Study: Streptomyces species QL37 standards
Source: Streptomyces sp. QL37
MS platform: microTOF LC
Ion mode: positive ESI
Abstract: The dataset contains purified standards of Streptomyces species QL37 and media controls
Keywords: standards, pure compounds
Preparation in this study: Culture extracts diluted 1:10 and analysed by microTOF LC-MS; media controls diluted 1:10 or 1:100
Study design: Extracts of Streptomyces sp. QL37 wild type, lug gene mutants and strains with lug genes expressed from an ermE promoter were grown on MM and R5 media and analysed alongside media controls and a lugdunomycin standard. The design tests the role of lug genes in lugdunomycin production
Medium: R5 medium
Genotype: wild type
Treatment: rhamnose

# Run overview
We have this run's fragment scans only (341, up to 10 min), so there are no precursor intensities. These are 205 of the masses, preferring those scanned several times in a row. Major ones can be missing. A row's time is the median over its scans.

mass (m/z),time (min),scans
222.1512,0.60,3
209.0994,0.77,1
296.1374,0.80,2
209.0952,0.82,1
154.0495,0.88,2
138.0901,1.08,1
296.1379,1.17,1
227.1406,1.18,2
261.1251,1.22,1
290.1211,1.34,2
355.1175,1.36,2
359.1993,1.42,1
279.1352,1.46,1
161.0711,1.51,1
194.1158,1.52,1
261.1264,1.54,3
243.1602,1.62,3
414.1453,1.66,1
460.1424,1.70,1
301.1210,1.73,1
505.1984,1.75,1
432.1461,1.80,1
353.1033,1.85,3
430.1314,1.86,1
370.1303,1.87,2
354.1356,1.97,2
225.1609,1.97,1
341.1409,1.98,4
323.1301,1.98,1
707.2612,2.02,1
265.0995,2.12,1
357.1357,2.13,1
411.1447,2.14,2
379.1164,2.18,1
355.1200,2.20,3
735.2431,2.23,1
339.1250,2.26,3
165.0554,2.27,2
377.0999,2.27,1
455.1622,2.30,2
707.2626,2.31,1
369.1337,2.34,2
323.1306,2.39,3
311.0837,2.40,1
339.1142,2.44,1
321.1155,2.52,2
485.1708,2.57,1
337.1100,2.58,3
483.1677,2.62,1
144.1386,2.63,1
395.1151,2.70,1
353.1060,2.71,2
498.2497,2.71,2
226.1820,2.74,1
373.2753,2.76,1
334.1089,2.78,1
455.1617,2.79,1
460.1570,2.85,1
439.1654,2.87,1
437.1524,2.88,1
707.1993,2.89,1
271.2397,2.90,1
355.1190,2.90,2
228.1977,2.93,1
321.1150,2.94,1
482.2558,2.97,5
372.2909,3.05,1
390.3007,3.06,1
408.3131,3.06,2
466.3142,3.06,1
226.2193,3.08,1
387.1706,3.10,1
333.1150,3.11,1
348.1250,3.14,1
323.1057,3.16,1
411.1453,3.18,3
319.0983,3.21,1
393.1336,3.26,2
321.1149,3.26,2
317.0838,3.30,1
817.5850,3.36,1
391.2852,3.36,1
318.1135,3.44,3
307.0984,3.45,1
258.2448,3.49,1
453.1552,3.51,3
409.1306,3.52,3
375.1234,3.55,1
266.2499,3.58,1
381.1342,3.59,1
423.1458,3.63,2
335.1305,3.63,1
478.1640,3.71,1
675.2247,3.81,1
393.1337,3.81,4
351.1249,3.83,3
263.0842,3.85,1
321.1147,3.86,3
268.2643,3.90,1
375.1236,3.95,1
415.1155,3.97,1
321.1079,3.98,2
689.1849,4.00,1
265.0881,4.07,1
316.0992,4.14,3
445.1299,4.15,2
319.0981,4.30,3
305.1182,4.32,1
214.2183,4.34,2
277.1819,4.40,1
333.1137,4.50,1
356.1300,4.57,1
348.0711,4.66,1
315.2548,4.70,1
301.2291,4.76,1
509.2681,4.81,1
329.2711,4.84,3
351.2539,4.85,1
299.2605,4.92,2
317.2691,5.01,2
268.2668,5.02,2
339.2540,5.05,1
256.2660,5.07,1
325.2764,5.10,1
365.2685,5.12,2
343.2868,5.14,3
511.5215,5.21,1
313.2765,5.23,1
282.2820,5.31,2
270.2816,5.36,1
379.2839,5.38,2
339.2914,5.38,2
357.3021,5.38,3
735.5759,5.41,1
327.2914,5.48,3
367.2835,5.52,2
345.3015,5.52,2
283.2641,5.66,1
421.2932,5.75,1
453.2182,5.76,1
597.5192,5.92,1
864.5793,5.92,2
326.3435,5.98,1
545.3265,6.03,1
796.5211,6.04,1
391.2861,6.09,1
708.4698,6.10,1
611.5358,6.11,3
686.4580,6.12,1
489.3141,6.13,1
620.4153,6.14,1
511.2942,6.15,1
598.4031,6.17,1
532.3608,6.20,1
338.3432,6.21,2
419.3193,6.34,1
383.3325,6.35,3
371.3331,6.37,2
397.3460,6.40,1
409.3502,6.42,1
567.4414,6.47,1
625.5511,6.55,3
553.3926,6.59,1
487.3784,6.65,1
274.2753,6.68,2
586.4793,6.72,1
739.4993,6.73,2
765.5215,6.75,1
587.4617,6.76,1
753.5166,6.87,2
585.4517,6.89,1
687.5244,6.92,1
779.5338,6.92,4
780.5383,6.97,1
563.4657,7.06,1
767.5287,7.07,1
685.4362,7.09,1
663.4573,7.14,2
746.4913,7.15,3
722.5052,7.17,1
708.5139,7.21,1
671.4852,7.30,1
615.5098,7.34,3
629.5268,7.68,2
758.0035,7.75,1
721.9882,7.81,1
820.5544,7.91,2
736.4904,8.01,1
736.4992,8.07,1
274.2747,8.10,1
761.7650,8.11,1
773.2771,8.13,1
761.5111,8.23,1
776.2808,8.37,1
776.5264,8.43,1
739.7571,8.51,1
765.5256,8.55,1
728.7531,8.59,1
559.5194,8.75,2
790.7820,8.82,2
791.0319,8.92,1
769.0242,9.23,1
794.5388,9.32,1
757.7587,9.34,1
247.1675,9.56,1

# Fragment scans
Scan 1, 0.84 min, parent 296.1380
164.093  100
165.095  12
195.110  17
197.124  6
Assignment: [M+H]+ of C12H17N5O4; a weak lead is n6-ethyladenosine, CCNc1ncnc2c1ncn2C1OC(CO)C(O)C1O or something close to it. Estimated probability 0.59.
Annotated peaks: 164.093 C7H10N5+

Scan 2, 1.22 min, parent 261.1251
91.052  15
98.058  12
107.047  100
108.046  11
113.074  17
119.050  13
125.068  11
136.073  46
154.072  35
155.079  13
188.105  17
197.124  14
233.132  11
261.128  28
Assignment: [M+H]+ of C14H16N2O3; probably cyclo(tyrosyl-prolyl), O=C1NC(Cc2ccc(O)cc2)C(=O)N2CCCC12 or a near isomer. A better scan would help confirm this. Estimated probability 0.85.
Annotated peaks: 91.052 C2H7N2O2+; 107.047 C7H7O+; 108.046 C6H6NO+; 119.050 C8H7O+; 188.105 C12H14NO+ loss of C2H3NO2

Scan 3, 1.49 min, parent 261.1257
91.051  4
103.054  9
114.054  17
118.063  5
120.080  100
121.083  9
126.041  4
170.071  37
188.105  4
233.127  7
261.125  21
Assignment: Tentative: cyclo(Phe-4-Hyp) (C14H16N2O3, [M+H]+), O=C1NC(Cc2ccccc2)C(=O)N2CC(O)CC12, or a close isomer.
Annotated peaks: 103.054 C8H7+; 114.054 C5H8NO2+; 120.080 C8H10N+; 233.127 C13H17N2O2+ loss of CO; 261.125 C14H17N2O3+ (precursor)

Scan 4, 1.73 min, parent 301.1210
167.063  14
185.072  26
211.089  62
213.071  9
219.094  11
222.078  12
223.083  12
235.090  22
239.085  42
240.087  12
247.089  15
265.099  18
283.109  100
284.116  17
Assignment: [M+H]+ of C16H16N2O4; best candidate, uncertain: 3,4,5-trihydroxy-1-(9H-pyrido[3,4-b]indol-1-yl)pentan-1-one, O=C(CC(O)C(O)CO)c1nccc2c1[nH]c1ccccc12. Estimated probability 0.60.
Structure candidates for C16H16N2O4 [M+H]+, most likely first: 3,4,5-trihydroxy-1-(9H-pyrido[3,4-b]indol-1-yl)pentan-1-one, O=C(CC(O)C(O)CO)c1nccc2c1[nH]c1ccccc12, p=60%; 3,4,5-trihydroxy-2-(9H-pyrido[3,4-b]indol-1-yl)pentanal, O=CC(c1nccc2c1[nH]c1ccccc12)C(O)C(O)CO, p=3%; not listed, p=37%
Annotated peaks: 185.072 C11H9N2O+; 247.089 C16H11N2O+ loss of 3 H2O; 265.099 C16H13N2O2+ loss of 2 H2O; 283.109 C16H15N2O3+ loss of H2O

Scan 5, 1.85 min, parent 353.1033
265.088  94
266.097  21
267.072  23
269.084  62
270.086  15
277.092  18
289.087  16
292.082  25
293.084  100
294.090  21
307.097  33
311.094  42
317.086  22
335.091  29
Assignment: [M+H]+ of C20H16O6; a weak lead is COc1cccc2c1C(=O)c1c(O)cc3c(c1C2=O)C(=O)CC(C)(O)C3 or something close to it. Estimated probability 0.55.
Structure candidates for C20H16O6 [M+H]+, most likely first: COc1cccc2c1C(=O)c1c(O)cc3c(c1C2=O)C(=O)CC(C)(O)C3, p=10%; not listed, p=90%
Annotated peaks: 265.088 C17H13O3+ loss of C3H4O3; 289.087 C19H13O3+ loss of CH2O2 + H2O; 293.084 C18H13O4+ loss of C2H4O2; 307.097 C19H15O4+ loss of CH2O2; 311.094 C18H15O5+ loss of C2H2O; 335.091 C20H15O5+ loss of H2O

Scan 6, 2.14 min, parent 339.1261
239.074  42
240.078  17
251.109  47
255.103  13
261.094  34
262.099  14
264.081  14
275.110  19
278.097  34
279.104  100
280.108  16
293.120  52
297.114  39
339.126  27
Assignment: C20H19O5+; most likely C20H18O5 as [M+H]+. No structure assigned. Estimated probability 0.92.
Structure candidates for C20H18O5 [M+H]+, most likely first: COc1cccc2c1C1Oc3ccc4c(c3C2O1)C(=O)CC(C)(O)C4, p=33%; COc1cccc2c1C1OC2C23OC12C=CC1=C3C(=O)CC(C)(O)C1, p=8%; 12-deoxo-12-hydroxy-8-O-methyltetrangomycin, COc1cccc2c1C(=O)c1ccc3c(c1C2O)C(=O)CC(C)(O)C3, p=7%; not listed, p=52%
Annotated peaks: 251.109 C17H15O2+ loss of C3H4O3; 255.103 C16H15O3+ loss of C4H4O2; 261.094 C18H13O2+ loss of C2H6O3; 275.110 C19H15O2+ loss of CH2O2 + H2O; 279.104 C18H15O3+ loss of C2H4O2; 293.120 C19H17O3+ loss of CH2O2; 297.114 C18H17O4+ loss of C2H2O; 339.126 C20H19O5+ (precursor)

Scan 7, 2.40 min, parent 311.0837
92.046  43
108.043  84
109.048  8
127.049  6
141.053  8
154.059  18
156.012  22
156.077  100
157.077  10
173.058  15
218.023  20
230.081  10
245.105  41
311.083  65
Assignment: Likely Sulfadimethoxine, COc1cc(NS(=O)(=O)c2ccc(N)cc2)nc(OC)n1 (C12H14N4O4S, [M+H]+). Estimated probability 0.77. Likely class: Benzene and substituted derivatives.
Structure candidates for C12H14N4O4S [M+H]+, most likely first: Sulfadimethoxine, COc1cc(NS(=O)(=O)c2ccc(N)cc2)nc(OC)n1, p=77%; sulphamoprine, COc1cc(OC)nc(NS(=O)(=O)c2ccc(N)cc2)n1, p=9%; Sulfadoxine, COc1ncnc(NS(=O)(=O)c2ccc(N)cc2)c1OC, p=5%; not listed, p=9%
Annotated peaks: 108.043 C6H6NO+; 127.049 C5H7N2O2+; 156.012 C6H6NO2S+ from *S(=O)(=O)c1ccc(N)cc1; 156.077 C6H10N3O2+ from *Nc1cc(OC)nc(OC)n1; 157.077 C10H9N2+; 218.023 C6H8N3O4S+ from *S(=O)(=O)Nc1cc(OC)nc(OC)n1; 245.105 C12H13N4O2+ loss of H2O2S; 311.083 C12H15N4O4S+ (precursor)

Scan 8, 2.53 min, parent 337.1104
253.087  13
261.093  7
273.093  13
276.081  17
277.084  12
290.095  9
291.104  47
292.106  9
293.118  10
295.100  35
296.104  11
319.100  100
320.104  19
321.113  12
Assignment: [M+H]+ of C20H16O5. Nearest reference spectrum 3-hydroxy-8-methoxy-3-methyl-2,4-dihydrobenzo[a]anthracene-1,7,12-trione, COc1cccc2c1C(=O)c1ccc3c(c1C2=O)C(=O)CC(C)(O)C3; the fit is partial, so an isomer is as likely.
Annotated peaks: 253.087 C16H13O3+ loss of C4H4O2; 261.093 C18H13O2+ loss of C2H4O3; 273.093 C19H13O2+ loss of CH2O2 + H2O; 277.084 C18H13O3+ loss of C2H4O2; 291.104 C19H15O3+ loss of CH2O2; 293.118 C19H17O3+ loss of CO2; 295.100 C18H15O4+ loss of C2H2O; 319.100 C20H15O4+ loss of H2O

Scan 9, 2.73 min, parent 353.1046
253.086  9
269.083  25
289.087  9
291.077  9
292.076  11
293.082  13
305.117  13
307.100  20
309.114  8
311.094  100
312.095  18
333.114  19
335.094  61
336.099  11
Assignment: Formula C20H16O6, ion [M+H]+. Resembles 3,6-dihydroxy-8-methoxy-3-methyl-2,4-dihydrobenzo[a]anthracene-1,7,12-trione (COc1cccc2c1C(=O)c1c(O)cc3c(c1C2=O)C(=O)CC(C)(O)C3) but not peak for peak; possibly an isomer.
Annotated peaks: 269.083 C16H13O4+ loss of C4H4O2; 289.087 C19H13O3+ loss of CH2O2 + H2O; 293.082 C18H13O4+ loss of C2H4O2; 311.094 C18H15O5+ loss of C2H2O; 335.094 C20H15O5+ loss of H2O

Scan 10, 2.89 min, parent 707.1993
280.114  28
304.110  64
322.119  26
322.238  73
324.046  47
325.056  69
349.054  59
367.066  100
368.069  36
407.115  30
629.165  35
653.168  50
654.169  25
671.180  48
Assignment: [M+H]+ of C40H34O10S; best candidate, uncertain: Thioangucycline C, COc1cccc2c1C(=O)c1c(Sc3cc4c(c5c3C(O)c3c(OC)cccc3C5O)C(=O)CC(C)(O)C4)cc3c(c1C2=O)C(=O)CC(C)(O)C3. Estimated probability 0.56.
Structure candidates for C40H34O10S [M+H]+, most likely first: Thioangucycline C, COc1cccc2c1C(=O)c1c(Sc3cc4c(c5c3C(O)c3c(OC)cccc3C5O)C(=O)CC(C)(O)C4)cc3c(c1C2=O)C(=O)CC(C)(O)C3, p=56%; not listed, p=44%
Annotated peaks: 629.165 C38H29O7S+ loss of C2H6O3; 653.168 C40H29O7S+ loss of 3 H2O; 671.180 C40H31O8S+ loss of 2 H2O

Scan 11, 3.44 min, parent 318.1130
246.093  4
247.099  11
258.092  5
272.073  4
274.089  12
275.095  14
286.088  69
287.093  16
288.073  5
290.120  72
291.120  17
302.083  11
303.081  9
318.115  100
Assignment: C20H16NO3+; most likely C20H15NO3 as [M+H]+. No structure assigned. Estimated probability 0.78.
Annotated peaks: 246.093 C17H12NO+ loss of C3H4O2; 258.092 C18H12NO+ loss of C2H4O2; 272.073 C18H10NO2+ loss of C2H6O; 274.089 C18H12NO2+ loss of C2H4O; 286.088 C19H12NO2+ loss of CH4O; 290.120 C19H16NO2+ loss of CO; 302.083 C19H12NO3+ loss of CH4; 318.115 C20H16NO3+ (precursor)

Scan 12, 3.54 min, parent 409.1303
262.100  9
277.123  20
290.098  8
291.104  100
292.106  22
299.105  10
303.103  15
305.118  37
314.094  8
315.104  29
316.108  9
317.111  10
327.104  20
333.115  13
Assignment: C23H21O7+; most likely C23H20O7 as [M+H]+. No structure assigned. Estimated probability 0.80.
Annotated peaks: 277.123 C19H17O2+; 291.104 C19H15O3+; 299.105 C21H15O2+; 303.103 C20H15O3+; 305.118 C20H17O3+; 315.104 C21H15O3+ loss of C2H6O4; 327.104 C22H15O3+; 333.115 C21H17O4+ loss of C2H4O3

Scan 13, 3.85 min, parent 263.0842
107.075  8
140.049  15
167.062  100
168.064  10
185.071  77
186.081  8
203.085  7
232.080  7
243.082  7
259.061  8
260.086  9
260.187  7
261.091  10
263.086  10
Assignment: [M+H]+ of C16H10N2O2; best candidate, uncertain: furan-2-yl(9H-pyrido[3,4-b]indol-1-yl)methanone, O=C(c1ccco1)c1nccc2c1[nH]c1ccccc12. Estimated probability 0.61.
Structure candidates for C16H10N2O2 [M+H]+, most likely first: furan-2-yl(9H-pyrido[3,4-b]indol-1-yl)methanone, O=C(c1ccco1)c1nccc2c1[nH]c1ccccc12, p=61%; furan-2-yl(pyrrolo[1,2-a]quinoxalin-4-yl)methanone, O=C(c1ccco1)c1nc2ccccc2n2cccc12, p=3%; not listed, p=36%
Annotated peaks: 140.049 C10H6N+; 167.062 C11H7N2+ loss of C5H4O2

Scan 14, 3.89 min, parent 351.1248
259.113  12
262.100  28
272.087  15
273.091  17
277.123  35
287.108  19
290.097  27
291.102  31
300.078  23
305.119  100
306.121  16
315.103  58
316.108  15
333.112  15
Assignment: C21H19O5+; most likely C21H18O5 as [M+H]+. No structure assigned. Estimated probability 0.86.
Annotated peaks: 259.113 C19H15O+ loss of C2H4O4; 273.091 C19H13O2+ loss of C2H6O3; 277.123 C19H17O2+ loss of C2H2O3; 287.108 C20H15O2+ loss of CH2O2 + H2O; 291.102 C19H15O3+ loss of C2H4O2; 305.119 C20H17O3+ loss of CH2O2; 315.103 C21H15O3+ loss of 2 H2O; 333.112 C21H17O4+ loss of H2O

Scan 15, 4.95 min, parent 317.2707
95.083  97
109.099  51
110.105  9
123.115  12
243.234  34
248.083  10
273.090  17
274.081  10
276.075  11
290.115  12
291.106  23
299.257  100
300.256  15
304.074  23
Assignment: Probably MG 15:0, C18H36O4, as [M+H]+.

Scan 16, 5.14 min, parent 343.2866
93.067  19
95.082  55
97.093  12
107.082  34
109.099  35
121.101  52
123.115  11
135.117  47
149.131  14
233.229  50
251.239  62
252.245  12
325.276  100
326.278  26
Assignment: [M+H]+ of MG 17:1, C20H38O4. Estimated probability 0.94.
Annotated peaks: 121.101 C9H13+; 123.115 C9H15+; 135.117 C10H15+; 149.131 C11H17+; 251.239 C17H31O+ loss of C3H8O3; 325.276 C20H37O3+ loss of H2O

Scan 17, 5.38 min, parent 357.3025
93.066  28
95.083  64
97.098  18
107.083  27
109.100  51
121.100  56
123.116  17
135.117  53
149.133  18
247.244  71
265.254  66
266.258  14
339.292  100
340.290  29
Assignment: Tentative: MG 18:1 (C21H40O4, [M+H]+).
Annotated peaks: 109.100 C8H13+; 121.100 C9H13+; 123.116 C9H15+; 135.117 C10H15+; 149.133 C11H17+; 247.244 C18H31+; 265.254 C18H33O+ loss of C3H8O3; 339.292 C21H39O3+ loss of H2O

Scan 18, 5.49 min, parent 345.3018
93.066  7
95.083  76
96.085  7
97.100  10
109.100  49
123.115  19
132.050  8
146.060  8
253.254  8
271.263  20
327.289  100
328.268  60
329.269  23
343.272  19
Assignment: Tentatively the lipid MG 17:0 (C20H40O4, [M+H]+). Estimated probability 0.69.
Annotated peaks: 97.100 C7H13+; 109.100 C8H13+; 123.115 C9H15+; 253.254 C17H33O+ loss of C3H8O3; 271.263 C17H35O2+ loss of C3H6O2; 327.289 C20H39O3+ loss of H2O; 329.269 C19H37O4+ loss of CH4

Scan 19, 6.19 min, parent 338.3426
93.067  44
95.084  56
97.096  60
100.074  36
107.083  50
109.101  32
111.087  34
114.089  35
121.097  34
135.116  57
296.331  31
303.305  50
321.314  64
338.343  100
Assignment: Tentatively the lipid FA 22:1 amide (C22H43NO, [M+H]+). Estimated probability 0.58.
Annotated peaks: 95.084 C7H11+; 100.074 C5H10NO+; 109.101 C8H13+; 135.116 C10H15+; 296.331 C20H42N+ loss of C2H2O; 303.305 C22H39+ loss of H2O + NH3; 321.314 C22H41O+ loss of NH3; 338.343 C22H44NO+ (precursor)

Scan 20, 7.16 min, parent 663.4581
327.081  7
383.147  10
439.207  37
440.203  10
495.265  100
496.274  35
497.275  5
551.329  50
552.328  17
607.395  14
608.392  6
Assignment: [M+H]+ of Tris(2,4-di-tert-butylphenyl)phosphate (C42H63O4P); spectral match. CC(C)(C)c1ccc(OP(=O)(Oc2ccc(C(C)(C)C)cc2C(C)(C)C)Oc2ccc(C(C)(C)C)cc2C(C)(C)C)c(C(C)(C)C)c1.
Annotated peaks: 439.207 C26H32O4P+; 495.265 C30H40O4P+; 551.329 C34H48O4P+; 607.395 C38H56O4P+ loss of C4H8

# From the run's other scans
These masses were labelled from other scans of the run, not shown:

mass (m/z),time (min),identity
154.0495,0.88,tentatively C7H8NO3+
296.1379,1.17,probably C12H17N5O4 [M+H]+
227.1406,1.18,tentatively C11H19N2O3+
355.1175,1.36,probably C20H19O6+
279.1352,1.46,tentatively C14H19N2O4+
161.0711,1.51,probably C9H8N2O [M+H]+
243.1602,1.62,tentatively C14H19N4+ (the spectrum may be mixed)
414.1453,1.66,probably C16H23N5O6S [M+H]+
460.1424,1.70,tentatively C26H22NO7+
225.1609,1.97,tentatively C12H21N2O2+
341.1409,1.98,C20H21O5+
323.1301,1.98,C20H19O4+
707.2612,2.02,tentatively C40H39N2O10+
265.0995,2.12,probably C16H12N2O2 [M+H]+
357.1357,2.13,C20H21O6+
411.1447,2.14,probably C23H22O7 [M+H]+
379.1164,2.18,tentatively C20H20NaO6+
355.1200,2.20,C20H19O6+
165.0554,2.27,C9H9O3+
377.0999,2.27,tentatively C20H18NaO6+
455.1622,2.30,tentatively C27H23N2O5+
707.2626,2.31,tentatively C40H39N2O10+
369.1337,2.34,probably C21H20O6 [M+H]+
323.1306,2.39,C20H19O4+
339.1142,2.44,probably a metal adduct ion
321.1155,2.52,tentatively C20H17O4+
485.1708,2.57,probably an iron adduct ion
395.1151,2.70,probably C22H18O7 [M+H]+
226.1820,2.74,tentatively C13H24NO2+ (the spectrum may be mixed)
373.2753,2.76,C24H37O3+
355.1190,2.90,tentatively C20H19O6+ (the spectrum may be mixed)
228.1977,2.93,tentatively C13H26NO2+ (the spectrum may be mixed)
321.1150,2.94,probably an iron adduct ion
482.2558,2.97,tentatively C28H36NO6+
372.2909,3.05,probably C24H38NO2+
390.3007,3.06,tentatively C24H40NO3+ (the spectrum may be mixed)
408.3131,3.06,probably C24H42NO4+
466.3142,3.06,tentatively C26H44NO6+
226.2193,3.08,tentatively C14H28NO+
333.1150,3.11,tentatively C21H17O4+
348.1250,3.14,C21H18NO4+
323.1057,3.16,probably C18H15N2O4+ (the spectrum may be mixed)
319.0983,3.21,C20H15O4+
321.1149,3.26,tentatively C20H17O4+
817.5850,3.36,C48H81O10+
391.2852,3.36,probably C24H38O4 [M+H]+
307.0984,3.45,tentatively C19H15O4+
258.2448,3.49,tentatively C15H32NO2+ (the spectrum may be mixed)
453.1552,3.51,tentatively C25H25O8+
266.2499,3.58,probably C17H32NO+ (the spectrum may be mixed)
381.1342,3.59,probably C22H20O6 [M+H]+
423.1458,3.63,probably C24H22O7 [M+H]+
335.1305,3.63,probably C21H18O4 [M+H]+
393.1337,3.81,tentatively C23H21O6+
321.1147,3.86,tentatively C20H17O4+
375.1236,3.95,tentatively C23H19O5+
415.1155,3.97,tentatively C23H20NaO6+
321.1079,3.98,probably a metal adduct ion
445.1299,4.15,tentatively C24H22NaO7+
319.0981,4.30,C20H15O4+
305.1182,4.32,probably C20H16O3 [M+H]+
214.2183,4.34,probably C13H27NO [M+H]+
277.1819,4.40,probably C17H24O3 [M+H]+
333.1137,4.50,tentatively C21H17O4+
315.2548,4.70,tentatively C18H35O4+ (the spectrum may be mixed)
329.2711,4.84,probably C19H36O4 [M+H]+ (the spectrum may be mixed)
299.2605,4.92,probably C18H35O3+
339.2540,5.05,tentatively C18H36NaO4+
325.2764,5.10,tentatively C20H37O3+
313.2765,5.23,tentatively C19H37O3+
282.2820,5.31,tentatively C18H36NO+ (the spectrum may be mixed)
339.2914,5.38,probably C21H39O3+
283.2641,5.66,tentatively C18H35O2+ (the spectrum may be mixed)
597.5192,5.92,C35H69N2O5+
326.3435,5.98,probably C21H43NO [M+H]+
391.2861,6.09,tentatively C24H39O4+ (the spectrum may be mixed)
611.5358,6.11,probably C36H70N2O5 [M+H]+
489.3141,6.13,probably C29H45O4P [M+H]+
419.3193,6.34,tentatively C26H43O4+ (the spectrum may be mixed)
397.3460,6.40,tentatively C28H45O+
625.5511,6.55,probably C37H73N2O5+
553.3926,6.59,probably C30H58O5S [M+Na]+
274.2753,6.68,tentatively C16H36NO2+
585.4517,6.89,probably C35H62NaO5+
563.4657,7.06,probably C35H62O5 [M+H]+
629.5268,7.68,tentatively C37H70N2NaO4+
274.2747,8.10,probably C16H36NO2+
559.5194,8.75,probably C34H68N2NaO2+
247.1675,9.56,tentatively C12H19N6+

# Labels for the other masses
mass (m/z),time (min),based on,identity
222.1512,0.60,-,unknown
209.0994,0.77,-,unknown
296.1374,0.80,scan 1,"tentatively n6-ethyladenosine or an isomer, C12H17N5O4 [M+H]+"
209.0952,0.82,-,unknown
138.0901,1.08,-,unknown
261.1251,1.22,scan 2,"likely cyclo(tyrosyl-prolyl) or an isomer, C14H16N2O3 [M+H]+"
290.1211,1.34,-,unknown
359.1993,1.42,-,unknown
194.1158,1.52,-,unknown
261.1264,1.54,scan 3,"tentatively cyclo(Phe-4-Hyp) or an isomer, C14H16N2O3 [M+H]+"
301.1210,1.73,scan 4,"tentatively 3,4,5-trihydroxy-1-(9H-pyrido[3,4-b]indol-1-yl)pentan-1-one, C16H16N2O4 [M+H]+"
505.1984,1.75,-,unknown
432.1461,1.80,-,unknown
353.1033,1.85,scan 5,"tentatively COc1cccc2c1C(=O)c1c(O)cc3c(c1C2=O)C(=O)CC(C)(O)C3 or an isomer, C20H16O6 [M+H]+"
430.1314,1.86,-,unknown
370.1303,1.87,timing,probably [M+NH4]+ of the molecule that gives 353.1033 (C20H16O6)
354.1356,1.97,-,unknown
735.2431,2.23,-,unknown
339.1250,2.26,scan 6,probably C20H18O5 [M+H]+
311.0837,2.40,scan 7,"likely Sulfadimethoxine, C12H14N4O4S [M+H]+, often an added standard"
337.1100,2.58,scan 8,"tentatively 3-hydroxy-8-methoxy-3-methyl-2,4-dihydrobenzo[a]anthracene-1,7,12-trione or an isomer, C20H16O5 [M+H]+"
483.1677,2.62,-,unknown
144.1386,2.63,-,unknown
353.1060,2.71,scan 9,"tentatively 3,6-dihydroxy-8-methoxy-3-methyl-2,4-dihydrobenzo[a]anthracene-1,7,12-trione or an isomer, C20H16O6 [M+H]+"
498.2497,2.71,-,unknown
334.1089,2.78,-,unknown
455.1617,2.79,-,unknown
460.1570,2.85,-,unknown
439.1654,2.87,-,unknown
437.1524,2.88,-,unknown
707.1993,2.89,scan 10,"tentatively Thioangucycline C, C40H34O10S [M+H]+"
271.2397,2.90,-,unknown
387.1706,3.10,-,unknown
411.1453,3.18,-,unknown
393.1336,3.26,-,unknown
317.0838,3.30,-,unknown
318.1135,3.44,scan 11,probably C20H15NO3 [M+H]+
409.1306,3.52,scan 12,probably C23H20O7 [M+H]+
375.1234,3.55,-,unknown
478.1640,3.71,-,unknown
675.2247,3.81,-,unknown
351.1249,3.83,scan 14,probably C21H18O5 [M+H]+
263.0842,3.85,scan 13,"tentatively furan-2-yl(9H-pyrido[3,4-b]indol-1-yl)methanone, C16H10N2O2 [M+H]+"
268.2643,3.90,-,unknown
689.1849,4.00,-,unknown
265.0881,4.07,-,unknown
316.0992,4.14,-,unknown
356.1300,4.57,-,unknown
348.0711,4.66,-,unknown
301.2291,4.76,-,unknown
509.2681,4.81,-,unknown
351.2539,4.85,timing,probably [M+Na]+ of the molecule that gives 329.2711 (C19H36O4)
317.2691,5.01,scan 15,"likely MG 15:0, C18H36O4 [M+H]+"
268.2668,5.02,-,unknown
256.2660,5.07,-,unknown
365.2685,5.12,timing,probably [M+Na]+ of the molecule that gives 343.2868 (MG 17:1)
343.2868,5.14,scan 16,"MG 17:1, C20H38O4 [M+H]+"
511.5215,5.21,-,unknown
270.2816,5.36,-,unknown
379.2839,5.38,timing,probably [M+Na]+ of the molecule that gives 357.3021 (tentatively MG 18:1 or an isomer)
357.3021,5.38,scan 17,"tentatively MG 18:1 or an isomer, C21H40O4 [M+H]+"
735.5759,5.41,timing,probably [2M+Na]+ of the molecule that gives 357.3021 (tentatively MG 18:1 or an isomer)
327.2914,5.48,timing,probably [M+H-H2O]+ of the molecule that gives 345.3015 (tentatively MG 17:0)
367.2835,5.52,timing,probably [M+Na]+ of the molecule that gives 345.3015 (tentatively MG 17:0)
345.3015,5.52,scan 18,"tentatively MG 17:0, C20H40O4 [M+H]+"
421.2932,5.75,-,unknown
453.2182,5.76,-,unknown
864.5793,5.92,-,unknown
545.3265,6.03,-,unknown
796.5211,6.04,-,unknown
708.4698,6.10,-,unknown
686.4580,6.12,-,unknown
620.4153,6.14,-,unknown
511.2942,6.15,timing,probably [M+Na]+ of the molecule that gives 489.3141 (C29H45O4P)
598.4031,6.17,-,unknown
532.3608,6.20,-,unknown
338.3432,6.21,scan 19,"tentatively FA 22:1 amide, C22H43NO [M+H]+, usually a lab contaminant"
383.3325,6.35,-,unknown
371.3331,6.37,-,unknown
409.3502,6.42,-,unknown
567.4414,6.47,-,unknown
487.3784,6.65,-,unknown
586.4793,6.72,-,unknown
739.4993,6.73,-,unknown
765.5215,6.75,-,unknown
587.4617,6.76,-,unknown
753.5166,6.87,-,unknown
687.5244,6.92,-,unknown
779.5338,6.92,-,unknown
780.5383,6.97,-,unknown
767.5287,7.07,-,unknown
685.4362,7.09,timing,"probably [M+Na]+ of the molecule that gives 663.4573 (putatively Tris(2,4-di-tert-butylphenyl)phosphate), usually a lab contaminant"
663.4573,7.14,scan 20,"putatively Tris(2,4-di-tert-butylphenyl)phosphate, C42H63O4P [M+H]+, usually a lab contaminant"
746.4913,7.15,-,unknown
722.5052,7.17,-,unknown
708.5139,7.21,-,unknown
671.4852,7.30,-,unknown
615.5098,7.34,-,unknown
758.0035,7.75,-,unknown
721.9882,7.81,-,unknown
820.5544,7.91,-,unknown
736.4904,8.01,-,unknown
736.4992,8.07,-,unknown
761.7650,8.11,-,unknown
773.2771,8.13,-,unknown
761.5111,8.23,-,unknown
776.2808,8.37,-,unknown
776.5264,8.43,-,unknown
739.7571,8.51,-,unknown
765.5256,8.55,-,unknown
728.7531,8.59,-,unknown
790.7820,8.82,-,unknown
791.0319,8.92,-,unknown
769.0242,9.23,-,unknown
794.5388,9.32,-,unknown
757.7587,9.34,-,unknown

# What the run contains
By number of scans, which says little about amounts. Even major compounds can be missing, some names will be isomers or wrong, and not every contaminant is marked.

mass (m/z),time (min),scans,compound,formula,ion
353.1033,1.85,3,tentatively COc1cccc2c1C(=O)c1c(O)cc3c(c1C2=O)C(=O)CC(C)(O)C3 or an isomer,C20H16O6,[M+H]+
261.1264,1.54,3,tentatively cyclo(Phe-4-Hyp) or an isomer,C14H16N2O3,[M+H]+
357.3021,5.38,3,tentatively MG 18:1 or an isomer,C21H40O4,[M+H]+
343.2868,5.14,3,MG 17:1,C20H38O4,[M+H]+
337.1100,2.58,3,"tentatively 3-hydroxy-8-methoxy-3-methyl-2,4-dihydrobenzo[a]anthracene-1,7,12-trione or an isomer",C20H16O5,[M+H]+
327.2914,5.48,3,tentatively MG 17:0,C20H40O4,probably [M+H-H2O]+
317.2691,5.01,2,likely MG 15:0,C18H36O4,[M+H]+
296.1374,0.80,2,tentatively n6-ethyladenosine or an isomer,C12H17N5O4,[M+H]+
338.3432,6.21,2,"tentatively FA 22:1 amide, usually a lab contaminant",C22H43NO,[M+H]+
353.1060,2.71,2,"tentatively 3,6-dihydroxy-8-methoxy-3-methyl-2,4-dihydrobenzo[a]anthracene-1,7,12-trione or an isomer",C20H16O6,[M+H]+
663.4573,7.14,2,"putatively Tris(2,4-di-tert-butylphenyl)phosphate, usually a lab contaminant",C42H63O4P,[M+H]+
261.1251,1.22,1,likely cyclo(tyrosyl-prolyl) or an isomer,C14H16N2O3,[M+H]+
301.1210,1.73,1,"tentatively 3,4,5-trihydroxy-1-(9H-pyrido[3,4-b]indol-1-yl)pentan-1-one",C16H16N2O4,[M+H]+
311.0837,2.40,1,"likely Sulfadimethoxine, often an added standard",C12H14N4O4S,[M+H]+
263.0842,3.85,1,"tentatively furan-2-yl(9H-pyrido[3,4-b]indol-1-yl)methanone",C16H10N2O2,[M+H]+
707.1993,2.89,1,tentatively Thioangucycline C,C40H34O10S,[M+H]+